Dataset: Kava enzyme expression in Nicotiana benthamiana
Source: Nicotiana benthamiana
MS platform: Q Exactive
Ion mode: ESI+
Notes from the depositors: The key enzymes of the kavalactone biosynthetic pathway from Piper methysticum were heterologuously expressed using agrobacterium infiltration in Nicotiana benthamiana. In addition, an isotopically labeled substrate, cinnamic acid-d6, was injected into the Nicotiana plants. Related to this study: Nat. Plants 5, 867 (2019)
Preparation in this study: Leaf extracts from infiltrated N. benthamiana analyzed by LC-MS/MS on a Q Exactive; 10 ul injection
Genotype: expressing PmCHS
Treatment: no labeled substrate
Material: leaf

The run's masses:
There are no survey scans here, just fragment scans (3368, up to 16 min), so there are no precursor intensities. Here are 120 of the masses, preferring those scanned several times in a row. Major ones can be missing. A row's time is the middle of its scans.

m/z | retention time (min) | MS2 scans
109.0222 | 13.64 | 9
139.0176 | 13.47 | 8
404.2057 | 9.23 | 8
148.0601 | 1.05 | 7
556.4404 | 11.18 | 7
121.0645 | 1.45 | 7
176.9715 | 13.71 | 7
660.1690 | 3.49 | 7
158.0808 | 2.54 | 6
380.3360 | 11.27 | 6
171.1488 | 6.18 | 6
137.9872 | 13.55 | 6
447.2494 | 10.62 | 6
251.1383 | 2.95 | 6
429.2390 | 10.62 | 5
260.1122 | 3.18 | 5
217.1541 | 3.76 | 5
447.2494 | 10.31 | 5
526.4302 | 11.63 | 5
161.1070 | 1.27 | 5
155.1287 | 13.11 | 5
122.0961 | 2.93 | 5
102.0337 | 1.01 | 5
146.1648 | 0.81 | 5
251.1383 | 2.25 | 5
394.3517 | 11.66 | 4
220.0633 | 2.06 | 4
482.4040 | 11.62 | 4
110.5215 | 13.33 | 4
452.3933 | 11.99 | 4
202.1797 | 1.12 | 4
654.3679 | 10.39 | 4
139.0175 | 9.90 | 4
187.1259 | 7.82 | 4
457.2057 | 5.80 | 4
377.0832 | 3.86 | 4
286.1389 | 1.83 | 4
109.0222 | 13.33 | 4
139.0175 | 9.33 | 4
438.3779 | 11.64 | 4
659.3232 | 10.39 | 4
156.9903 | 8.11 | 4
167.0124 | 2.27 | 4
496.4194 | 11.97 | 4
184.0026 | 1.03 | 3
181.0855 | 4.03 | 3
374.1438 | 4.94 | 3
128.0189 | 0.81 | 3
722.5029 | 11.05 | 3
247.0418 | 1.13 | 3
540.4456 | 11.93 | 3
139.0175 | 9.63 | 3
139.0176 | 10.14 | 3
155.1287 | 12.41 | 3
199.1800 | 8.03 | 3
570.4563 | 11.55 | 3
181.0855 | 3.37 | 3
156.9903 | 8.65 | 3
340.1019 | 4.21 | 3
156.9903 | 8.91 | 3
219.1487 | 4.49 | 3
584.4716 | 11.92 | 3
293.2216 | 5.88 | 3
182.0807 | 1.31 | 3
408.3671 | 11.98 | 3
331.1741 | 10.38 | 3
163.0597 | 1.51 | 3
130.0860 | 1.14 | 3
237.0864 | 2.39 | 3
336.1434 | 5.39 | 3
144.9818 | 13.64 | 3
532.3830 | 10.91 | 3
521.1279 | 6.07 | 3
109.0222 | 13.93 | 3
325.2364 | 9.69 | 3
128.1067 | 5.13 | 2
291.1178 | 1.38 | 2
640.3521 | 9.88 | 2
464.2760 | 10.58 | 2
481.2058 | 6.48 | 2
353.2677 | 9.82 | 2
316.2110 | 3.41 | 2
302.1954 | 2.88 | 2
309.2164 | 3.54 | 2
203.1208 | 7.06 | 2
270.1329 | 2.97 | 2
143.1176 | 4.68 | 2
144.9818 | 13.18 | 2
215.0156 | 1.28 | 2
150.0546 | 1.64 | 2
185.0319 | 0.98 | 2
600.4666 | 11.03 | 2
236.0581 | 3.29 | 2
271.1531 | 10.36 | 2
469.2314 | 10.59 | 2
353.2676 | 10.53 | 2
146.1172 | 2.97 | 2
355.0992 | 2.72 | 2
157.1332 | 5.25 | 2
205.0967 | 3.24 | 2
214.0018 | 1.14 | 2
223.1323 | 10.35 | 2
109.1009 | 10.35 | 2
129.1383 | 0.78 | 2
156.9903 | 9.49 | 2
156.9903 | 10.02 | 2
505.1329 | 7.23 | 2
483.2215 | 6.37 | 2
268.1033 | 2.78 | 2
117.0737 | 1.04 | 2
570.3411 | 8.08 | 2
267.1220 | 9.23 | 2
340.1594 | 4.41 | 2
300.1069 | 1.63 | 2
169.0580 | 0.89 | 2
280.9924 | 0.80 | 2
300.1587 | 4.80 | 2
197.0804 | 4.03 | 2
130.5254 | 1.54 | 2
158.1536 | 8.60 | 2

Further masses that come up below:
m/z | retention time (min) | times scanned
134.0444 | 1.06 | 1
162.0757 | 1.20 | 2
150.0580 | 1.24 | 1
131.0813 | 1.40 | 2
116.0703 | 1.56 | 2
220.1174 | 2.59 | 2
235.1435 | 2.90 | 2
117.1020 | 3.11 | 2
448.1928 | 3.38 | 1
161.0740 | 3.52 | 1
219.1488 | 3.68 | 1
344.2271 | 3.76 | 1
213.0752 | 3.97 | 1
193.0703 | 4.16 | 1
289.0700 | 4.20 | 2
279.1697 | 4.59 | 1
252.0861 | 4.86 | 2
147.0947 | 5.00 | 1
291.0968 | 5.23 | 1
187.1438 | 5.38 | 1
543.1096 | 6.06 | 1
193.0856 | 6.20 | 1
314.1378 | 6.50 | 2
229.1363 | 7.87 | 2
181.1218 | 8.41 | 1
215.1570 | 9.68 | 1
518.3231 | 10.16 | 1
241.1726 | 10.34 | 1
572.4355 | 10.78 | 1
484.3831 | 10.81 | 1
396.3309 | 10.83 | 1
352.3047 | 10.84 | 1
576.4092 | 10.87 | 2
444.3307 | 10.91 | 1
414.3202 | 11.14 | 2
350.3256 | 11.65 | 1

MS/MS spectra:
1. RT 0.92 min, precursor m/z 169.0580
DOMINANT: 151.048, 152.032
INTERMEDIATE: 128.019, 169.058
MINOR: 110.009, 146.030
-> [M+Na]+ of C5H10N2O3, probably Glutamine, NC(=O)CCC(N)C(=O)O. Class: Carboxylic acids and derivatives.
Candidates for C5H10N2O3 [M+Na]+, with the chance of each:
  Glutamine, NC(=O)CCC(N)C(=O)O, p=0.89
  not listed, p=0.11
Peak assignments:
  m/z 151.048 C5H8N2NaO2+ (loss of H2O)
  m/z 152.032 C5H7NNaO3+ (loss of NH3)
  m/z 169.058 C5H10N2NaO3+ precursor

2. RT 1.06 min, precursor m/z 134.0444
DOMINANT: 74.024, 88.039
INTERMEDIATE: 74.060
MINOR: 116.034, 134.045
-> [M+H]+ of C4H7NO4: Aspartic acid, NC(CC(=O)O)C(=O)O. Class: Carboxylic acids and derivatives.
Candidates for C4H7NO4 [M+H]+, with the chance of each:
  Aspartic acid, NC(CC(=O)O)C(=O)O, p=0.97
  not listed, p=0.03
Peak assignments:
  m/z 74.024 C2H4NO2+ (loss of C2H4O2)
  m/z 88.039 C3H6NO2+ (loss of CH2O2)
  m/z 116.034 C4H6NO3+ (loss of H2O)
  m/z 134.045 C4H8NO4+ precursor

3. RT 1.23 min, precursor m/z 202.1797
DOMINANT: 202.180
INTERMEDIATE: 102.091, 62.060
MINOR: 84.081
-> [M+H]+ of C11H23NO2, probably 4-Hydroxy-1-(2-hydroxyethyl)-2,2,6,6-tetramethylpiperidine, CC1(C)CC(O)CC(C)(C)N1CCO. Class: Piperidines.
Candidates for C11H23NO2 [M+H]+, with the chance of each:
  4-Hydroxy-1-(2-hydroxyethyl)-2,2,6,6-tetramethylpiperidine, CC1(C)CC(O)CC(C)(C)N1CCO, p=0.78
  1-(2-hydroxyethyl)-2,2,5,6-tetramethylpiperidin-4-ol, CC1C(O)CC(C)(C)N(CCO)C1C, p=0.04
  1-(2-hydroxyethyl)-2,2,5,5-tetramethylpiperidin-4-ol, CC1(C)CN(CCO)C(C)(C)CC1O, p=0.04
  not listed, p=0.14
Peak assignments:
  m/z 62.060 C2H8NO+
  m/z 84.081 C5H10N+ tetrahydropyridinium (piperidine type)
  m/z 102.091 C5H12NO+
  m/z 202.180 C11H24NO2+ precursor

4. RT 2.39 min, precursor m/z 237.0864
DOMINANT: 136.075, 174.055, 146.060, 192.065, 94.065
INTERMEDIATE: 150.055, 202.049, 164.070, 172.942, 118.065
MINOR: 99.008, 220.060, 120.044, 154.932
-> Putatively Formylkynurenine (C11H12N2O4, [M+H]+): C(=O)Nc1ccccc1C(=O)CC(N)C(=O)O. Class: Organic oxygen compounds > Organooxygen compounds.
Peak assignments:
  m/z 94.065 C6H8N+
  m/z 99.008 C4H3O3+
  m/z 118.065 C8H8N+
  m/z 120.044 C7H6NO+ (piece *c1ccccc1NC=O)
  m/z 136.075 C8H10NO+
  m/z 146.060 C9H8NO+ (loss of C2H5NO3)
  m/z 150.055 C8H8NO2+ (piece *C(=O)c1ccccc1NC=O)
  m/z 164.070 C9H10NO2+ (piece *CC(=O)c1ccccc1NC=O)
  m/z 174.055 C10H8NO2+ (loss of CH5NO2)
  m/z 192.065 C10H10NO3+ (loss of CH3NO)
  m/z 202.049 C11H8NO3+ (loss of H2O + NH3)
  m/z 220.060 C11H10NO4+ (loss of NH3)

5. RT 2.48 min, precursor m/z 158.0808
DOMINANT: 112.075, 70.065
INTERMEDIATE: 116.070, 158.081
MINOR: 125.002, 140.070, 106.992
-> [M+H]+ of C7H11NO3, probably N-acetylproline, CC(=O)N1CCCC1C(=O)O. Class: Carboxylic acids and derivatives.
Candidates for C7H11NO3 [M+H]+, with the chance of each:
  N-acetylproline, CC(=O)N1CCCC1C(=O)O, p=0.82
  not listed, p=0.18
Peak assignments:
  m/z 70.065 C4H8N+ pyrrolinium (proline/pyrrolidine immonium)
  m/z 112.075 C6H10NO+ (loss of CH2O2)
  m/z 116.070 C5H10NO2+ (loss of C2H2O)
  m/z 140.070 C7H10NO2+ (loss of H2O)
  m/z 158.081 C7H12NO3+ precursor

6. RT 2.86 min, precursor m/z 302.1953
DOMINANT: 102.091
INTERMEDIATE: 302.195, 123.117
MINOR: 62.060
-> [M+H]+ of C15H27NO5; best candidate, uncertain: CC1(C)CC(OC(=O)CCC(=O)O)CC(C)(C)N1CCO.
Candidates for C15H27NO5 [M+H]+, with the chance of each:
  CC1(C)CC(OC(=O)CCC(=O)O)CC(C)(C)N1CCO, p=0.65
  CC1(C)CC(O)CC(C)(C)N1CCOC(=O)CCC(=O)O, p=0.05
  CCON1C(C)(C)CC(OC(=O)CCC(=O)O)CC1(C)C, p=0.04
  CC(O)N1C(C)(C)CC(OC(=O)CCC(=O)O)CC1(C)C, p=0.03
  not listed, p=0.23
Peak assignments:
  m/z 62.060 C2H8NO+
  m/z 102.091 C5H12NO+
  m/z 123.117 C9H15+
  m/z 302.195 C15H28NO5+ precursor

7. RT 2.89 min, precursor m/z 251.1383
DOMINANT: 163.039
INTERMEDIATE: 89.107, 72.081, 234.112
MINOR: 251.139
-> Level 3: C13H18N2O3 | [M+H]+ | Caffeoyl putrescin or isomer | NCCCCNC(=O)C=Cc1ccc(O)c(O)c1. Compound class: Cinnamic acids and derivatives.
Peak assignments:
  m/z 72.081 C4H10N+
  m/z 89.107 C4H13N2+
  m/z 163.039 C9H7O3+ (loss of C4H12N2)
  m/z 234.112 C13H16NO3+ (loss of NH3)
  m/z 251.139 C13H19N2O3+ precursor

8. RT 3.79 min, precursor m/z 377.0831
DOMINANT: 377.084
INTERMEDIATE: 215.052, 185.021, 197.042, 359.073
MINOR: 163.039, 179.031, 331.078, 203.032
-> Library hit: Chlorogenic Acid; C16H18O9; [M+Na]+; O=C(C=Cc1ccc(O)c(O)c1)OC1CC(O)(C(=O)O)CC(O)C1O. Belongs to Organic oxygen compounds / Organooxygen compounds.
Peak assignments:
  m/z 163.039 C9H7O3+ caffeoyl acylium
  m/z 179.031 C7H8NaO4+
  m/z 185.021 C9H6NaO3+
  m/z 197.042 C7H10NaO5+
  m/z 215.052 C7H12NaO6+
  m/z 359.073 C16H16NaO8+ (loss of H2O)
  m/z 377.084 C16H18NaO9+ precursor

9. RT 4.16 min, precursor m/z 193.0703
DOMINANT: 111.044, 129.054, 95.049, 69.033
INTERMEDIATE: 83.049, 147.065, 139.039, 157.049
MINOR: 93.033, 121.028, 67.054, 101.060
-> C7H12O6, seen as [M+H]+. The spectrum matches Quinic acid, O=C(O)C1(O)CC(O)C(O)C(O)C1 (MSI level 2). Belongs to Organooxygen compounds.
Peak assignments:
  m/z 67.054 C5H7+
  m/z 69.033 C4H5O+
  m/z 83.049 C5H7O+
  m/z 93.033 C6H5O+
  m/z 95.049 C6H7O+
  m/z 101.060 C5H9O2+ (loss of C2H4O4)
  m/z 111.044 C6H7O2+
  m/z 121.028 C7H5O2+
  m/z 129.054 C6H9O3+ (loss of CH2O2 + H2O)
  m/z 139.039 C7H7O3+ (loss of 3 H2O)
  m/z 147.065 C6H11O4+ (loss of CH2O2)
  m/z 157.049 C7H9O4+ (loss of 2 H2O)

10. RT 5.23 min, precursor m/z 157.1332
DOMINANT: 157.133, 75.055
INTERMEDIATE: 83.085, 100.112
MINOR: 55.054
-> [M+H]+ of C8H16N2O; best candidate, uncertain: 1-cyclohexyl-3-methylurea, CNC(=O)NC1CCCCC1.
Candidates for C8H16N2O [M+H]+, with the chance of each:
  1-cyclohexyl-3-methylurea, CNC(=O)NC1CCCCC1, p=0.61
  not listed, p=0.39
Peak assignments:
  m/z 55.054 C4H7+
  m/z 75.055 C2H7N2O+ (loss of C6H10)
  m/z 83.085 C6H11+ (loss of C2H6N2O)
  m/z 100.112 C6H14N+ (loss of C2H3NO)
  m/z 157.133 C8H17N2O+ precursor

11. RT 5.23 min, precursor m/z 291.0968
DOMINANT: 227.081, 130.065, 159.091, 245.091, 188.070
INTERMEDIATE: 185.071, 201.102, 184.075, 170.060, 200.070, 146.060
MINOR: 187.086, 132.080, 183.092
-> [M+H]+ of C14H14N2O5; best candidate, uncertain: Malonyltryptophan, O=C(O)CC(=O)NC(Cc1c[nH]c2ccccc12)C(=O)O. Class: Carboxylic acids and derivatives.
Candidates for C14H14N2O5 [M+H]+, with the chance of each:
  Malonyltryptophan, O=C(O)CC(=O)NC(Cc1c[nH]c2ccccc12)C(=O)O, p=0.68
  not listed, p=0.32
Peak assignments:
  m/z 130.065 C9H8N+
  m/z 132.080 C9H10N+
  m/z 146.060 C9H8NO+
  m/z 159.091 C10H11N2+
  m/z 170.060 C11H8NO+
  m/z 183.092 C12H11N2+
  m/z 184.075 C12H10NO+
  m/z 185.071 C11H9N2O+
  m/z 187.086 C11H11N2O+
  m/z 188.070 C11H10NO2+
  m/z 200.070 C12H10NO2+ (loss of C2H5NO3)
  m/z 201.102 C12H13N2O+ (loss of C2H2O4)
  m/z 227.081 C13H11N2O2+ (loss of CH2O2 + H2O)
  m/z 245.091 C13H13N2O3+ (loss of CH2O2)

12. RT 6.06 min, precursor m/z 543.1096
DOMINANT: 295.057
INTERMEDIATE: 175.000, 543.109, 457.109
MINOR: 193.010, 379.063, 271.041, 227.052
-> [M+Na]+ of C24H24O13; a weak lead is O=C(O)CC(=O)OCC1OC(Oc2cc(O)c3c(c2)OC(c2ccc(O)cc2)CC3=O)C(O)C(O)C1O or something close to it. Class: Flavonoids.
Candidates for C24H24O13 [M+Na]+, with the chance of each:
  O=C(O)CC(=O)OCC1OC(Oc2cc(O)c3c(c2)OC(c2ccc(O)cc2)CC3=O)C(O)C(O)C1O, p=0.38
  not listed, p=0.62
Peak assignments:
  m/z 175.000 C7H4NaO4+
  m/z 193.010 C7H6NaO5+
  m/z 227.052 C8H12NaO6+
  m/z 271.041 C9H12NaO8+
  m/z 295.057 C15H12NaO5+
  m/z 379.063 C15H16NaO10+
  m/z 457.109 C21H22NaO10+ (loss of C3H2O3)
  m/z 543.109 C24H24NaO13+ precursor

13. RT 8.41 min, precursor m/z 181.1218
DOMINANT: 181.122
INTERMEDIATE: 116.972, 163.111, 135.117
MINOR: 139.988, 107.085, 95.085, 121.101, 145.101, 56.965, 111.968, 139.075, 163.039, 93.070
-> [M+H]+ of C11H16O2, probably Dihydroactinidiolide, CC1(C)CCCC2(C)OC(=O)C=C12.
Candidates for C11H16O2 [M+H]+, with the chance of each:
  Dihydroactinidiolide, CC1(C)CCCC2(C)OC(=O)C=C12, p=0.83
  not listed, p=0.17
Peak assignments:
  m/z 93.070 C7H9+ (loss of C4H8O2)
  m/z 95.085 C7H11+ (loss of C4H6O2)
  m/z 107.085 C8H11+ (loss of C3H6O2)
  m/z 121.101 C9H13+ (loss of C2H4O2)
  m/z 135.117 C10H15+ (loss of CH2O2)
  m/z 139.075 C8H11O2+ (loss of C3H6)
  m/z 145.101 C11H13+ (loss of 2 H2O)
  m/z 163.111 C11H15O+ (loss of H2O)
  m/z 181.122 C11H17O2+ precursor

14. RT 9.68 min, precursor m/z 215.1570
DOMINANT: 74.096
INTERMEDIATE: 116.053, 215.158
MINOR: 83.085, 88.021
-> [M+H]+ of C11H22N2S, probably 3-cyclohexyl-1,1-diethylthiourea, CCN(CC)C(=S)NC1CCCCC1. Class: Thioureas.
Candidates for C11H22N2S [M+H]+, with the chance of each:
  3-cyclohexyl-1,1-diethylthiourea, CCN(CC)C(=S)NC1CCCCC1, p=0.77
  not listed, p=0.23
Peak assignments:
  m/z 74.096 C4H12N+ (piece *N(CC)CC)
  m/z 83.085 C6H11+ (piece *C1CCCCC1)
  m/z 88.021 C3H6NS+
  m/z 116.053 C5H10NS+ (piece *C(=S)N(CC)CC)
  m/z 215.158 C11H23N2S+ precursor

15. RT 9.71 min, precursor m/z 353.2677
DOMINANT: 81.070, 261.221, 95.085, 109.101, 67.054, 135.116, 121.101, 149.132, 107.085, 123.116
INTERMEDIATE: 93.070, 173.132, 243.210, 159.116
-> [M+H]+ of MG 18:3, C21H36O4.
Peak assignments:
  m/z 67.054 C5H7+
  m/z 81.070 C6H9+
  m/z 93.070 C7H9+
  m/z 95.085 C7H11+
  m/z 107.085 C8H11+
  m/z 109.101 C8H13+
  m/z 121.101 C9H13+
  m/z 123.116 C9H15+
  m/z 135.116 C10H15+
  m/z 149.132 C11H17+
  m/z 159.116 C12H15+
  m/z 173.132 C13H17+
  m/z 243.210 C18H27+
  m/z 261.221 C18H29O+ (loss of C3H8O3)

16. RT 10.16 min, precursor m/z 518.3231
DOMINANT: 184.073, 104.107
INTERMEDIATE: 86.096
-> [M+H]+ of LPC 18:3, C26H48NO7P (rule-based lipid annotation).
Peak assignments:
  m/z 86.096 C5H12N+
  m/z 104.107 C5H14NO+
  m/z 184.073 C5H15NO4P+

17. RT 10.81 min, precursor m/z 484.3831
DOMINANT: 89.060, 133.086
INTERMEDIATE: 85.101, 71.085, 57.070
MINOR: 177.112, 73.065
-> [M+NH4]+ of C24H50O8; a weak lead is CCCCCCCCCCOCCOCCOCCOCCOCCOCCOCCO or something close to it. Class: Organooxygen compounds.
Peak assignments:
  m/z 57.070 C4H9+
  m/z 71.085 C5H11+
  m/z 73.065 C4H9O+
  m/z 85.101 C6H13+
  m/z 89.060 C4H9O2+
  m/z 133.086 C6H13O3+
  m/z 177.112 C8H17O4+

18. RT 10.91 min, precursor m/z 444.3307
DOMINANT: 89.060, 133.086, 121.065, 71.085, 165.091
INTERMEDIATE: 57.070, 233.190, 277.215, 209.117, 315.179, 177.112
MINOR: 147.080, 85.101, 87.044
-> [M+NH4]+ of C24H42O6, probably CC(C)(C)CC(C)(C)c1ccc(OCCOCCOCCOCCOCCO)cc1. Class: Benzene and substituted derivatives.
Candidates for C24H42O6 [M+NH4]+, with the chance of each:
  CC(C)(C)CC(C)(C)c1ccc(OCCOCCOCCOCCOCCO)cc1, p=0.75
  not listed, p=0.25
Peak assignments:
  m/z 57.070 C4H9+ (piece *C(C)(C)C)
  m/z 71.085 C5H11+ (piece *CC(C)(C)C)
  m/z 85.101 C6H13+
  m/z 87.044 C4H7O2+
  m/z 121.065 C8H9O+
  m/z 147.080 C10H11O+
  m/z 165.091 C10H13O2+
  m/z 209.117 C12H17O3+
  m/z 233.190 C16H25O+ (piece *CCOc1ccc(C(C)(C)CC(C)(C)C)cc1)
  m/z 315.179 C16H27O6+ (piece *c1ccc(OCCOCCOCCOCCOCCO)cc1)

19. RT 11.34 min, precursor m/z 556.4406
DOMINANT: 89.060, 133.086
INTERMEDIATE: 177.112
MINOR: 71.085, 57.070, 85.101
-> Likely Octaethylene glycol monododecyl ether, CCCCCCCCCCCCOCCOCCOCCOCCOCCOCCOCCOCCO or a close isomer (C28H58O9, [M+NH4]+). Class: Organooxygen compounds.
Peak assignments:
  m/z 57.070 C4H9+
  m/z 71.085 C5H11+
  m/z 85.101 C6H13+
  m/z 89.060 C4H9O2+
  m/z 133.086 C6H13O3+
  m/z 177.112 C8H17O4+

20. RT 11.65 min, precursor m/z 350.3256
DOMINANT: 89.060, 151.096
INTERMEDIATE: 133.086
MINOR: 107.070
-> [M+NH4]+ of C19H40O4; a weak lead is 2-[2-(2-tridecoxyethoxy)ethoxy]ethanol, CCCCCCCCCCCCCOCCOCCOCCO or something close to it. Class: Organooxygen compounds.
Peak assignments:
  m/z 107.070 C4H11O3+
  m/z 151.096 C6H15O4+

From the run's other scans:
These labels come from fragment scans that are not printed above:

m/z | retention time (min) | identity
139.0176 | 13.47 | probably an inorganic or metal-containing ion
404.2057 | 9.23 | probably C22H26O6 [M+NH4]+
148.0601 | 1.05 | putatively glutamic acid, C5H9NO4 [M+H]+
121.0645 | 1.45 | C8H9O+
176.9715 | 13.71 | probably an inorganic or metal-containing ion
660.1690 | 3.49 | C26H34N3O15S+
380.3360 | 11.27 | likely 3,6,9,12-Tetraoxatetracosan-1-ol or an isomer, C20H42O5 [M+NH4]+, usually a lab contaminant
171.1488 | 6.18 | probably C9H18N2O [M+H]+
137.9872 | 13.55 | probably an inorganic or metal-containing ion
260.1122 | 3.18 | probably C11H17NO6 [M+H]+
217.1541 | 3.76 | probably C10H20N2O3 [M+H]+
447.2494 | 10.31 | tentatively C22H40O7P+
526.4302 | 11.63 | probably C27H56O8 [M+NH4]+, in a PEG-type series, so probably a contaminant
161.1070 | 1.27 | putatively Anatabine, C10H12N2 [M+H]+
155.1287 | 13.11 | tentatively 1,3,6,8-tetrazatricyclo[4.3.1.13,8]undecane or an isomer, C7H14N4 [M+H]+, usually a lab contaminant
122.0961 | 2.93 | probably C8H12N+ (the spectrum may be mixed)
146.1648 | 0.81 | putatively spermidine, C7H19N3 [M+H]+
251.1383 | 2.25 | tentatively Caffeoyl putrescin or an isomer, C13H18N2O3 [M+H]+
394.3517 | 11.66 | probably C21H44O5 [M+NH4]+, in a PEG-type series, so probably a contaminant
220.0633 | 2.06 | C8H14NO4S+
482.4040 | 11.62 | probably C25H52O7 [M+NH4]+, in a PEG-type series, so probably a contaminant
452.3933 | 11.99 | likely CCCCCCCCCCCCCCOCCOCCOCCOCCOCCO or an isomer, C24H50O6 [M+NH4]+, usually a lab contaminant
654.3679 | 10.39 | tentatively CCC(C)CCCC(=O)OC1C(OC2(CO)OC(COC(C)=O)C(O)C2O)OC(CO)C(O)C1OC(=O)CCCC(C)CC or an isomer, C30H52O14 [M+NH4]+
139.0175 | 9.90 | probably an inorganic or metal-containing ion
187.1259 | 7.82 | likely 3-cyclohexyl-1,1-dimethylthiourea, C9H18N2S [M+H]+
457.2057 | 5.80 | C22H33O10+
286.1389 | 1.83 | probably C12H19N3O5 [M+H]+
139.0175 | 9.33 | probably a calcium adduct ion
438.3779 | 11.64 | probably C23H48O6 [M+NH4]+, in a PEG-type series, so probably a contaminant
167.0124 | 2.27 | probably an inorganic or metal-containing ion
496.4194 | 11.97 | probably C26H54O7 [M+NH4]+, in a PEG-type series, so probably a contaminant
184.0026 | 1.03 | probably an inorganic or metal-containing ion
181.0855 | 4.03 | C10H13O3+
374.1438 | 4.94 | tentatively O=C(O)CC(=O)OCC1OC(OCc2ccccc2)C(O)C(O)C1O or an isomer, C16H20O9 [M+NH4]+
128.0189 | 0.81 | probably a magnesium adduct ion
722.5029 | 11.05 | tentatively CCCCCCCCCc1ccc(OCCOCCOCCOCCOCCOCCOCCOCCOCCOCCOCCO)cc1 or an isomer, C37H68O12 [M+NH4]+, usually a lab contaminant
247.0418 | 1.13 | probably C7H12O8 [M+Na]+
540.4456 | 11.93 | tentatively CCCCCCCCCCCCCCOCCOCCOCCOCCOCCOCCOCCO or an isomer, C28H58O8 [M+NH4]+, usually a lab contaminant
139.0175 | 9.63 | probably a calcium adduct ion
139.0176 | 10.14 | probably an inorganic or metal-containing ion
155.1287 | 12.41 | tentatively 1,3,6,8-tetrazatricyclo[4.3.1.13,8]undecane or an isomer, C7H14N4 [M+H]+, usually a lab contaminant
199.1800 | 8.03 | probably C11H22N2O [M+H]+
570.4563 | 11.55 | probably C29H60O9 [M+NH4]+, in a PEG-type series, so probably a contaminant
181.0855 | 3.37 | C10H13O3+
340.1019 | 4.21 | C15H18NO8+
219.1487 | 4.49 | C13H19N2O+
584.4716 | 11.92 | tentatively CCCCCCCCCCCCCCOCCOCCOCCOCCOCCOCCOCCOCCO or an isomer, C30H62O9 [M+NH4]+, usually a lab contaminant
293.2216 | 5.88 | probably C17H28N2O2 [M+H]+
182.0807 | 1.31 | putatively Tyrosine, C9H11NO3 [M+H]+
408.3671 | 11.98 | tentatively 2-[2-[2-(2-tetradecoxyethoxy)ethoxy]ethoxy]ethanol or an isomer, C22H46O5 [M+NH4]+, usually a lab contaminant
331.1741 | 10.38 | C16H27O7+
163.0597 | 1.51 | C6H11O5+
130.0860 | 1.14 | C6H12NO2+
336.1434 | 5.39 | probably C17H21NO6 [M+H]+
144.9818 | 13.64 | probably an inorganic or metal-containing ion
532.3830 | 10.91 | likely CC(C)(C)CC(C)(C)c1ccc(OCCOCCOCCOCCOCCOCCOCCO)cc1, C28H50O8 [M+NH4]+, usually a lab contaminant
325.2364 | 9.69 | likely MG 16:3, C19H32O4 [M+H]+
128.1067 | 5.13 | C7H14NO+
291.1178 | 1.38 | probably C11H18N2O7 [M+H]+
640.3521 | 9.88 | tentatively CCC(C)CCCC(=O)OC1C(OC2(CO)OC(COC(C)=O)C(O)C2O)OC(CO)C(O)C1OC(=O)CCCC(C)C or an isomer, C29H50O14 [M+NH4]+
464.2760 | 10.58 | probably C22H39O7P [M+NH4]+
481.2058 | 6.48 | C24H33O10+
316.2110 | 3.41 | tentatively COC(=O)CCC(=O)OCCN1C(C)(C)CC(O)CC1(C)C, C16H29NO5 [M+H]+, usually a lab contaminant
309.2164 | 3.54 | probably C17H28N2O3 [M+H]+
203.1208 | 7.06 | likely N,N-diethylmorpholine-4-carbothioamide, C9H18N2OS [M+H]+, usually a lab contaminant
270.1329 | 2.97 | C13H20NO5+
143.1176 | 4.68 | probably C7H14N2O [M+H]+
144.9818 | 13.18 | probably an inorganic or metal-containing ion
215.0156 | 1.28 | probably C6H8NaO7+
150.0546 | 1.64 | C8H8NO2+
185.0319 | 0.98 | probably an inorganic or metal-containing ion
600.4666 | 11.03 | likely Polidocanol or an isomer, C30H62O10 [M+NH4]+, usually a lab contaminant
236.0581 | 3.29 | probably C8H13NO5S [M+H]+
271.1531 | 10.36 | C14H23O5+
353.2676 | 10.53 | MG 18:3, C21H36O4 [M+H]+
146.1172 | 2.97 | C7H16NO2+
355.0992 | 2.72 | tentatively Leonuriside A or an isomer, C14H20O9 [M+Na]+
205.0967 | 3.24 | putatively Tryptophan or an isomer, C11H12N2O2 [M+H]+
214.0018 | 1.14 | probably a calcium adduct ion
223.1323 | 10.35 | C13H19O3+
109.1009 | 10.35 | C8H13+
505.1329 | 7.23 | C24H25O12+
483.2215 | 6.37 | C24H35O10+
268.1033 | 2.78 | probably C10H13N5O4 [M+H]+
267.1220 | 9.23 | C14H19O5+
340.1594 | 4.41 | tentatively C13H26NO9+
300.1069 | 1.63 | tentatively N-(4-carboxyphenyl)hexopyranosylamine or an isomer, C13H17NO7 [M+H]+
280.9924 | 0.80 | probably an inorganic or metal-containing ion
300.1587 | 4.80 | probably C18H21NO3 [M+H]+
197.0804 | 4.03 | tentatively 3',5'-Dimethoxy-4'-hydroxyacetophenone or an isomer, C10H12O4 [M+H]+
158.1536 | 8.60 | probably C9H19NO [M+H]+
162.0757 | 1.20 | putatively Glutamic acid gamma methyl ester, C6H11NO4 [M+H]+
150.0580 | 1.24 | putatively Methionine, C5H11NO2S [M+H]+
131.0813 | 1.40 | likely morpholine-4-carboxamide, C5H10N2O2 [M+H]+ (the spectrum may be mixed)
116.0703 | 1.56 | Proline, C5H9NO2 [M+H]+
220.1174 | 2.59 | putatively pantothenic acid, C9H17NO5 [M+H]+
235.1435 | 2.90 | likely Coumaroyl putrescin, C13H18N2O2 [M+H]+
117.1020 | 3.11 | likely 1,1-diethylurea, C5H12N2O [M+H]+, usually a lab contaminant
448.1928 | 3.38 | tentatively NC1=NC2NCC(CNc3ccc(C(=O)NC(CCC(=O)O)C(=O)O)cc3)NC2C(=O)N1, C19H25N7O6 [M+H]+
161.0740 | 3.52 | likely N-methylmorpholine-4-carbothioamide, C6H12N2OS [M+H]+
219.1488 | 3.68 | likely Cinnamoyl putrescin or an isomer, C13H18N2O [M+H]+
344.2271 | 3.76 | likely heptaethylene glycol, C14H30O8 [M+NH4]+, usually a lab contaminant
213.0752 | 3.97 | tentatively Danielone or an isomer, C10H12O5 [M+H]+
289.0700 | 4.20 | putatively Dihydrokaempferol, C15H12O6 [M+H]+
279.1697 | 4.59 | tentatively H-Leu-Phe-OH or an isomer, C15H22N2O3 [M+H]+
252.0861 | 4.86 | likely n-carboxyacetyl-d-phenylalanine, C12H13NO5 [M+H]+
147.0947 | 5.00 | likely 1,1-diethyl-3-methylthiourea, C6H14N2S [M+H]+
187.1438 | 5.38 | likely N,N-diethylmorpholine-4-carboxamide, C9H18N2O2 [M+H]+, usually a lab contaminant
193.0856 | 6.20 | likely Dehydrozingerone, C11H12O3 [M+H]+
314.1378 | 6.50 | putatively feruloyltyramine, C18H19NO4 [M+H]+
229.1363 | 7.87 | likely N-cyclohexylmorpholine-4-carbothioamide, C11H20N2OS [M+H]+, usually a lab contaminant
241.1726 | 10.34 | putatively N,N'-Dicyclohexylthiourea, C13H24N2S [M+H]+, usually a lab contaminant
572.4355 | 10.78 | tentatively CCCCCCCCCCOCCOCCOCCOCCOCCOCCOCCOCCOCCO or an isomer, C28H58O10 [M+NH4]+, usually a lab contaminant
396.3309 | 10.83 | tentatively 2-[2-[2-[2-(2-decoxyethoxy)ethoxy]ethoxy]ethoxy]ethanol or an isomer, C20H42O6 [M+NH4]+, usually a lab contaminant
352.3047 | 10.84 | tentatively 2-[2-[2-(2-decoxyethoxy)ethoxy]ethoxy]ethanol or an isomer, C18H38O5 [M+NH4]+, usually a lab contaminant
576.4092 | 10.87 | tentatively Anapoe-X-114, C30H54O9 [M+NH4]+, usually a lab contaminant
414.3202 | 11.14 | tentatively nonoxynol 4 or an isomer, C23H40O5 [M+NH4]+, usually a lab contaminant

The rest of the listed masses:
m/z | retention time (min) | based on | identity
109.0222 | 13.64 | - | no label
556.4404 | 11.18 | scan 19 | likely Octaethylene glycol monododecyl ether or an isomer, C28H58O9 [M+NH4]+, usually a lab contaminant
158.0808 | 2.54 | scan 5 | likely N-acetylproline, C7H11NO3 [M+H]+
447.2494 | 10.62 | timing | probably [M+H]+ of the molecule that gives 464.2760 (C22H39O7P)
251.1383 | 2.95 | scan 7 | tentatively Caffeoyl putrescin or an isomer, C13H18N2O3 [M+H]+
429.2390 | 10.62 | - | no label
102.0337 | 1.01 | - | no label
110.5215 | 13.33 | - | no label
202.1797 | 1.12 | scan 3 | likely 4-Hydroxy-1-(2-hydroxyethyl)-2,2,6,6-tetramethylpiperidine, C11H23NO2 [M+H]+, usually a lab contaminant
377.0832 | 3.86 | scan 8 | putatively Chlorogenic Acid, C16H18O9 [M+Na]+
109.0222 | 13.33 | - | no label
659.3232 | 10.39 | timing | probably [M+Na]+ of the molecule that gives 654.3679 (C30H52O14)
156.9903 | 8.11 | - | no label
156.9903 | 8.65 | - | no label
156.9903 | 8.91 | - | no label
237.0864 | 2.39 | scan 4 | putatively Formylkynurenine, C11H12N2O4 [M+H]+
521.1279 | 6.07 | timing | probably [M+H]+ of the molecule that gives 543.1096 (C24H24O13)
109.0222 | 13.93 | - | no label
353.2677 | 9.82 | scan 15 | MG 18:3, C21H36O4 [M+H]+
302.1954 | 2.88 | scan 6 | tentatively CC1(C)CC(OC(=O)CCC(=O)O)CC(C)(C)N1CCO, C15H27NO5 [M+H]+, usually a lab contaminant
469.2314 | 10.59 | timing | probably [M+Na]+ of the molecule that gives 464.2760 (C22H39O7P)
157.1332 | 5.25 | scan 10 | tentatively 1-cyclohexyl-3-methylurea, C8H16N2O [M+H]+, usually a lab contaminant
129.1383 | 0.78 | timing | probably [M+H-NH3]+ of the molecule that gives 146.1648 (putatively spermidine)
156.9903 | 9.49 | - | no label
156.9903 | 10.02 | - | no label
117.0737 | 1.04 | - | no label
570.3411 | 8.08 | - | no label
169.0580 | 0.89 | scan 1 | likely Glutamine, C5H10N2O3 [M+Na]+
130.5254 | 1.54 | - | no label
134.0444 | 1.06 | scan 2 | Aspartic acid, C4H7NO4 [M+H]+
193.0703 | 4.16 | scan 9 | putatively Quinic acid, C7H12O6 [M+H]+
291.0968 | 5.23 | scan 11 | tentatively Malonyltryptophan, C14H14N2O5 [M+H]+
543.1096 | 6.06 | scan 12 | tentatively O=C(O)CC(=O)OCC1OC(Oc2cc(O)c3c(c2)OC(c2ccc(O)cc2)CC3=O)C(O)C(O)C1O or an isomer, C24H24O13 [M+Na]+
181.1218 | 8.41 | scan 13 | likely Dihydroactinidiolide, C11H16O2 [M+H]+
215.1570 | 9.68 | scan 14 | likely 3-cyclohexyl-1,1-diethylthiourea, C11H22N2S [M+H]+, usually a lab contaminant
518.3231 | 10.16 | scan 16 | LPC 18:3, C26H48NO7P [M+H]+
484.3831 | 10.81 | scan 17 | tentatively CCCCCCCCCCOCCOCCOCCOCCOCCOCCOCCO or an isomer, C24H50O8 [M+NH4]+, usually a lab contaminant
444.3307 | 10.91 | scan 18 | likely CC(C)(C)CC(C)(C)c1ccc(OCCOCCOCCOCCOCCO)cc1, C24H42O6 [M+NH4]+, usually a lab contaminant
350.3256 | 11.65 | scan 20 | tentatively 2-[2-(2-tridecoxyethoxy)ethoxy]ethanol or an isomer, C19H40O4 [M+NH4]+, usually a lab contaminant

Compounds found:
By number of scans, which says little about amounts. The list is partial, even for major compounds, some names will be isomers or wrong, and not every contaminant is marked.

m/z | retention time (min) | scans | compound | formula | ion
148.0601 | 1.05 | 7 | putatively glutamic acid | C5H9NO4 | [M+H]+
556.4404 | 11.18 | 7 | likely Octaethylene glycol monododecyl ether or an isomer, usually a lab contaminant | C28H58O9 | [M+NH4]+
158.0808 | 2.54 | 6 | likely N-acetylproline | C7H11NO3 | [M+H]+
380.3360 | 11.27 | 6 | likely 3,6,9,12-Tetraoxatetracosan-1-ol or an isomer, usually a lab contaminant | C20H42O5 | [M+NH4]+
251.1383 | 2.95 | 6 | tentatively Caffeoyl putrescin or an isomer | C13H18N2O3 | [M+H]+
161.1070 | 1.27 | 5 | putatively Anatabine | C10H12N2 | [M+H]+
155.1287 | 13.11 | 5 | tentatively 1,3,6,8-tetrazatricyclo[4.3.1.13,8]undecane or an isomer, usually a lab contaminant | C7H14N4 | [M+H]+
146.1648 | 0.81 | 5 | putatively spermidine | C7H19N3 | [M+H]+
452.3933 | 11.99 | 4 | likely CCCCCCCCCCCCCCOCCOCCOCCOCCOCCO or an isomer, usually a lab contaminant | C24H50O6 | [M+NH4]+
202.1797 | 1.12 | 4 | likely 4-Hydroxy-1-(2-hydroxyethyl)-2,2,6,6-tetramethylpiperidine, usually a lab contaminant | C11H23NO2 | [M+H]+
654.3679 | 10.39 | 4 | tentatively CCC(C)CCCC(=O)OC1C(OC2(CO)OC(COC(C)=O)C(O)C2O)OC(CO)C(O)C1OC(=O)CCCC(C)CC or an isomer | C30H52O14 | [M+NH4]+
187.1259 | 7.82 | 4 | likely 3-cyclohexyl-1,1-dimethylthiourea | C9H18N2S | [M+H]+
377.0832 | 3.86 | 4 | putatively Chlorogenic Acid | C16H18O9 | [M+Na]+
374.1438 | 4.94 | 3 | tentatively O=C(O)CC(=O)OCC1OC(OCc2ccccc2)C(O)C(O)C1O or an isomer | C16H20O9 | [M+NH4]+
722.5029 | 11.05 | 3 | tentatively CCCCCCCCCc1ccc(OCCOCCOCCOCCOCCOCCOCCOCCOCCOCCOCCO)cc1 or an isomer, usually a lab contaminant | C37H68O12 | [M+NH4]+
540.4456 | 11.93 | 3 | tentatively CCCCCCCCCCCCCCOCCOCCOCCOCCOCCOCCOCCO or an isomer, usually a lab contaminant | C28H58O8 | [M+NH4]+
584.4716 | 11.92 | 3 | tentatively CCCCCCCCCCCCCCOCCOCCOCCOCCOCCOCCOCCOCCO or an isomer, usually a lab contaminant | C30H62O9 | [M+NH4]+
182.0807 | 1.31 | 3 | putatively Tyrosine | C9H11NO3 | [M+H]+
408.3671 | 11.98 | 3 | tentatively 2-[2-[2-(2-tetradecoxyethoxy)ethoxy]ethoxy]ethanol or an isomer, usually a lab contaminant | C22H46O5 | [M+NH4]+
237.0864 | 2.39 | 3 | putatively Formylkynurenine | C11H12N2O4 | [M+H]+
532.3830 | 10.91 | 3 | likely CC(C)(C)CC(C)(C)c1ccc(OCCOCCOCCOCCOCCOCCOCCO)cc1, usually a lab contaminant | C28H50O8 | [M+NH4]+
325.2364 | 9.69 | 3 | likely MG 16:3 | C19H32O4 | [M+H]+
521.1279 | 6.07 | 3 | tentatively O=C(O)CC(=O)OCC1OC(Oc2cc(O)c3c(c2)OC(c2ccc(O)cc2)CC3=O)C(O)C(O)C1O or an isomer | C24H24O13 | probably [M+H]+
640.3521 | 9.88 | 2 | tentatively CCC(C)CCCC(=O)OC1C(OC2(CO)OC(COC(C)=O)C(O)C2O)OC(CO)C(O)C1OC(=O)CCCC(C)C or an isomer | C29H50O14 | [M+NH4]+
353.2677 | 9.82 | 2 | MG 18:3 | C21H36O4 | [M+H]+
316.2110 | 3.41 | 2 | tentatively COC(=O)CCC(=O)OCCN1C(C)(C)CC(O)CC1(C)C, usually a lab contaminant | C16H29NO5 | [M+H]+
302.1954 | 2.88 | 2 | tentatively CC1(C)CC(OC(=O)CCC(=O)O)CC(C)(C)N1CCO, usually a lab contaminant | C15H27NO5 | [M+H]+
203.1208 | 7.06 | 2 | likely N,N-diethylmorpholine-4-carbothioamide, usually a lab contaminant | C9H18N2OS | [M+H]+
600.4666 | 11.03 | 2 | likely Polidocanol or an isomer, usually a lab contaminant | C30H62O10 | [M+NH4]+
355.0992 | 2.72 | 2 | tentatively Leonuriside A or an isomer | C14H20O9 | [M+Na]+
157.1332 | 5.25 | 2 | tentatively 1-cyclohexyl-3-methylurea, usually a lab contaminant | C8H16N2O | [M+H]+
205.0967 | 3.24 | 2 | putatively Tryptophan or an isomer | C11H12N2O2 | [M+H]+
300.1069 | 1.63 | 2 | tentatively N-(4-carboxyphenyl)hexopyranosylamine or an isomer | C13H17NO7 | [M+H]+
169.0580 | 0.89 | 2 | likely Glutamine | C5H10N2O3 | [M+Na]+
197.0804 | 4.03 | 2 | tentatively 3',5'-Dimethoxy-4'-hydroxyacetophenone or an isomer | C10H12O4 | [M+H]+
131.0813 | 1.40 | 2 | likely morpholine-4-carboxamide (the spectrum may be mixed) | C5H10N2O2 | [M+H]+
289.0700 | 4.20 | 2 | putatively Dihydrokaempferol | C15H12O6 | [M+H]+
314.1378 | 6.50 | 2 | putatively feruloyltyramine | C18H19NO4 | [M+H]+
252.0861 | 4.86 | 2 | likely n-carboxyacetyl-d-phenylalanine | C12H13NO5 | [M+H]+
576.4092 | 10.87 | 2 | tentatively Anapoe-X-114, usually a lab contaminant | C30H54O9 | [M+NH4]+
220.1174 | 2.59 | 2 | putatively pantothenic acid | C9H17NO5 | [M+H]+
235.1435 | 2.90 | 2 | likely Coumaroyl putrescin | C13H18N2O2 | [M+H]+
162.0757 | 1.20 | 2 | putatively Glutamic acid gamma methyl ester | C6H11NO4 | [M+H]+
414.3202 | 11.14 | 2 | tentatively nonoxynol 4 or an isomer, usually a lab contaminant | C23H40O5 | [M+NH4]+
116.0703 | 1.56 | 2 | Proline | C5H9NO2 | [M+H]+
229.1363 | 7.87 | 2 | likely N-cyclohexylmorpholine-4-carbothioamide, usually a lab contaminant | C11H20N2OS | [M+H]+
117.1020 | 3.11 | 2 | likely 1,1-diethylurea, usually a lab contaminant | C5H12N2O | [M+H]+
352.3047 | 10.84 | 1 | tentatively 2-[2-[2-(2-decoxyethoxy)ethoxy]ethoxy]ethanol or an isomer, usually a lab contaminant | C18H38O5 | [M+NH4]+
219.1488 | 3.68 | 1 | likely Cinnamoyl putrescin or an isomer | C13H18N2O | [M+H]+
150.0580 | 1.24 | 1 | putatively Methionine | C5H11NO2S | [M+H]+
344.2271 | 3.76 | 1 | likely heptaethylene glycol, usually a lab contaminant | C14H30O8 | [M+NH4]+
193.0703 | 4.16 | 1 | putatively Quinic acid | C7H12O6 | [M+H]+
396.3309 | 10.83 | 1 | tentatively 2-[2-[2-[2-(2-decoxyethoxy)ethoxy]ethoxy]ethoxy]ethanol or an isomer, usually a lab contaminant | C20H42O6 | [M+NH4]+
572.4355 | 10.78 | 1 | tentatively CCCCCCCCCCOCCOCCOCCOCCOCCOCCOCCOCCOCCO or an isomer, usually a lab contaminant | C28H58O10 | [M+NH4]+
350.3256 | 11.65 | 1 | tentatively 2-[2-(2-tridecoxyethoxy)ethoxy]ethanol or an isomer, usually a lab contaminant | C19H40O4 | [M+NH4]+
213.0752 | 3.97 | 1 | tentatively Danielone or an isomer | C10H12O5 | [M+H]+
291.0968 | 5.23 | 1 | tentatively Malonyltryptophan | C14H14N2O5 | [M+H]+
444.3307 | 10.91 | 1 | likely CC(C)(C)CC(C)(C)c1ccc(OCCOCCOCCOCCOCCO)cc1, usually a lab contaminant | C24H42O6 | [M+NH4]+
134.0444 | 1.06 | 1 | Aspartic acid | C4H7NO4 | [M+H]+
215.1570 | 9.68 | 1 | likely 3-cyclohexyl-1,1-diethylthiourea, usually a lab contaminant | C11H22N2S | [M+H]+
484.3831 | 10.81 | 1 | tentatively CCCCCCCCCCOCCOCCOCCOCCOCCOCCOCCO or an isomer, usually a lab contaminant | C24H50O8 | [M+NH4]+
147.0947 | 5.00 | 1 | likely 1,1-diethyl-3-methylthiourea | C6H14N2S | [M+H]+
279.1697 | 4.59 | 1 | tentatively H-Leu-Phe-OH or an isomer | C15H22N2O3 | [M+H]+
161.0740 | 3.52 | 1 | likely N-methylmorpholine-4-carbothioamide | C6H12N2OS | [M+H]+
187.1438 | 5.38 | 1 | likely N,N-diethylmorpholine-4-carboxamide, usually a lab contaminant | C9H18N2O2 | [M+H]+
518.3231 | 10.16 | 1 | LPC 18:3 | C26H48NO7P | [M+H]+
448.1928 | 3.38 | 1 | tentatively NC1=NC2NCC(CNc3ccc(C(=O)NC(CCC(=O)O)C(=O)O)cc3)NC2C(=O)N1 | C19H25N7O6 | [M+H]+
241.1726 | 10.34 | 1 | putatively N,N'-Dicyclohexylthiourea, usually a lab contaminant | C13H24N2S | [M+H]+
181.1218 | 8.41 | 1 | likely Dihydroactinidiolide | C11H16O2 | [M+H]+
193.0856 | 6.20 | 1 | likely Dehydrozingerone | C11H12O3 | [M+H]+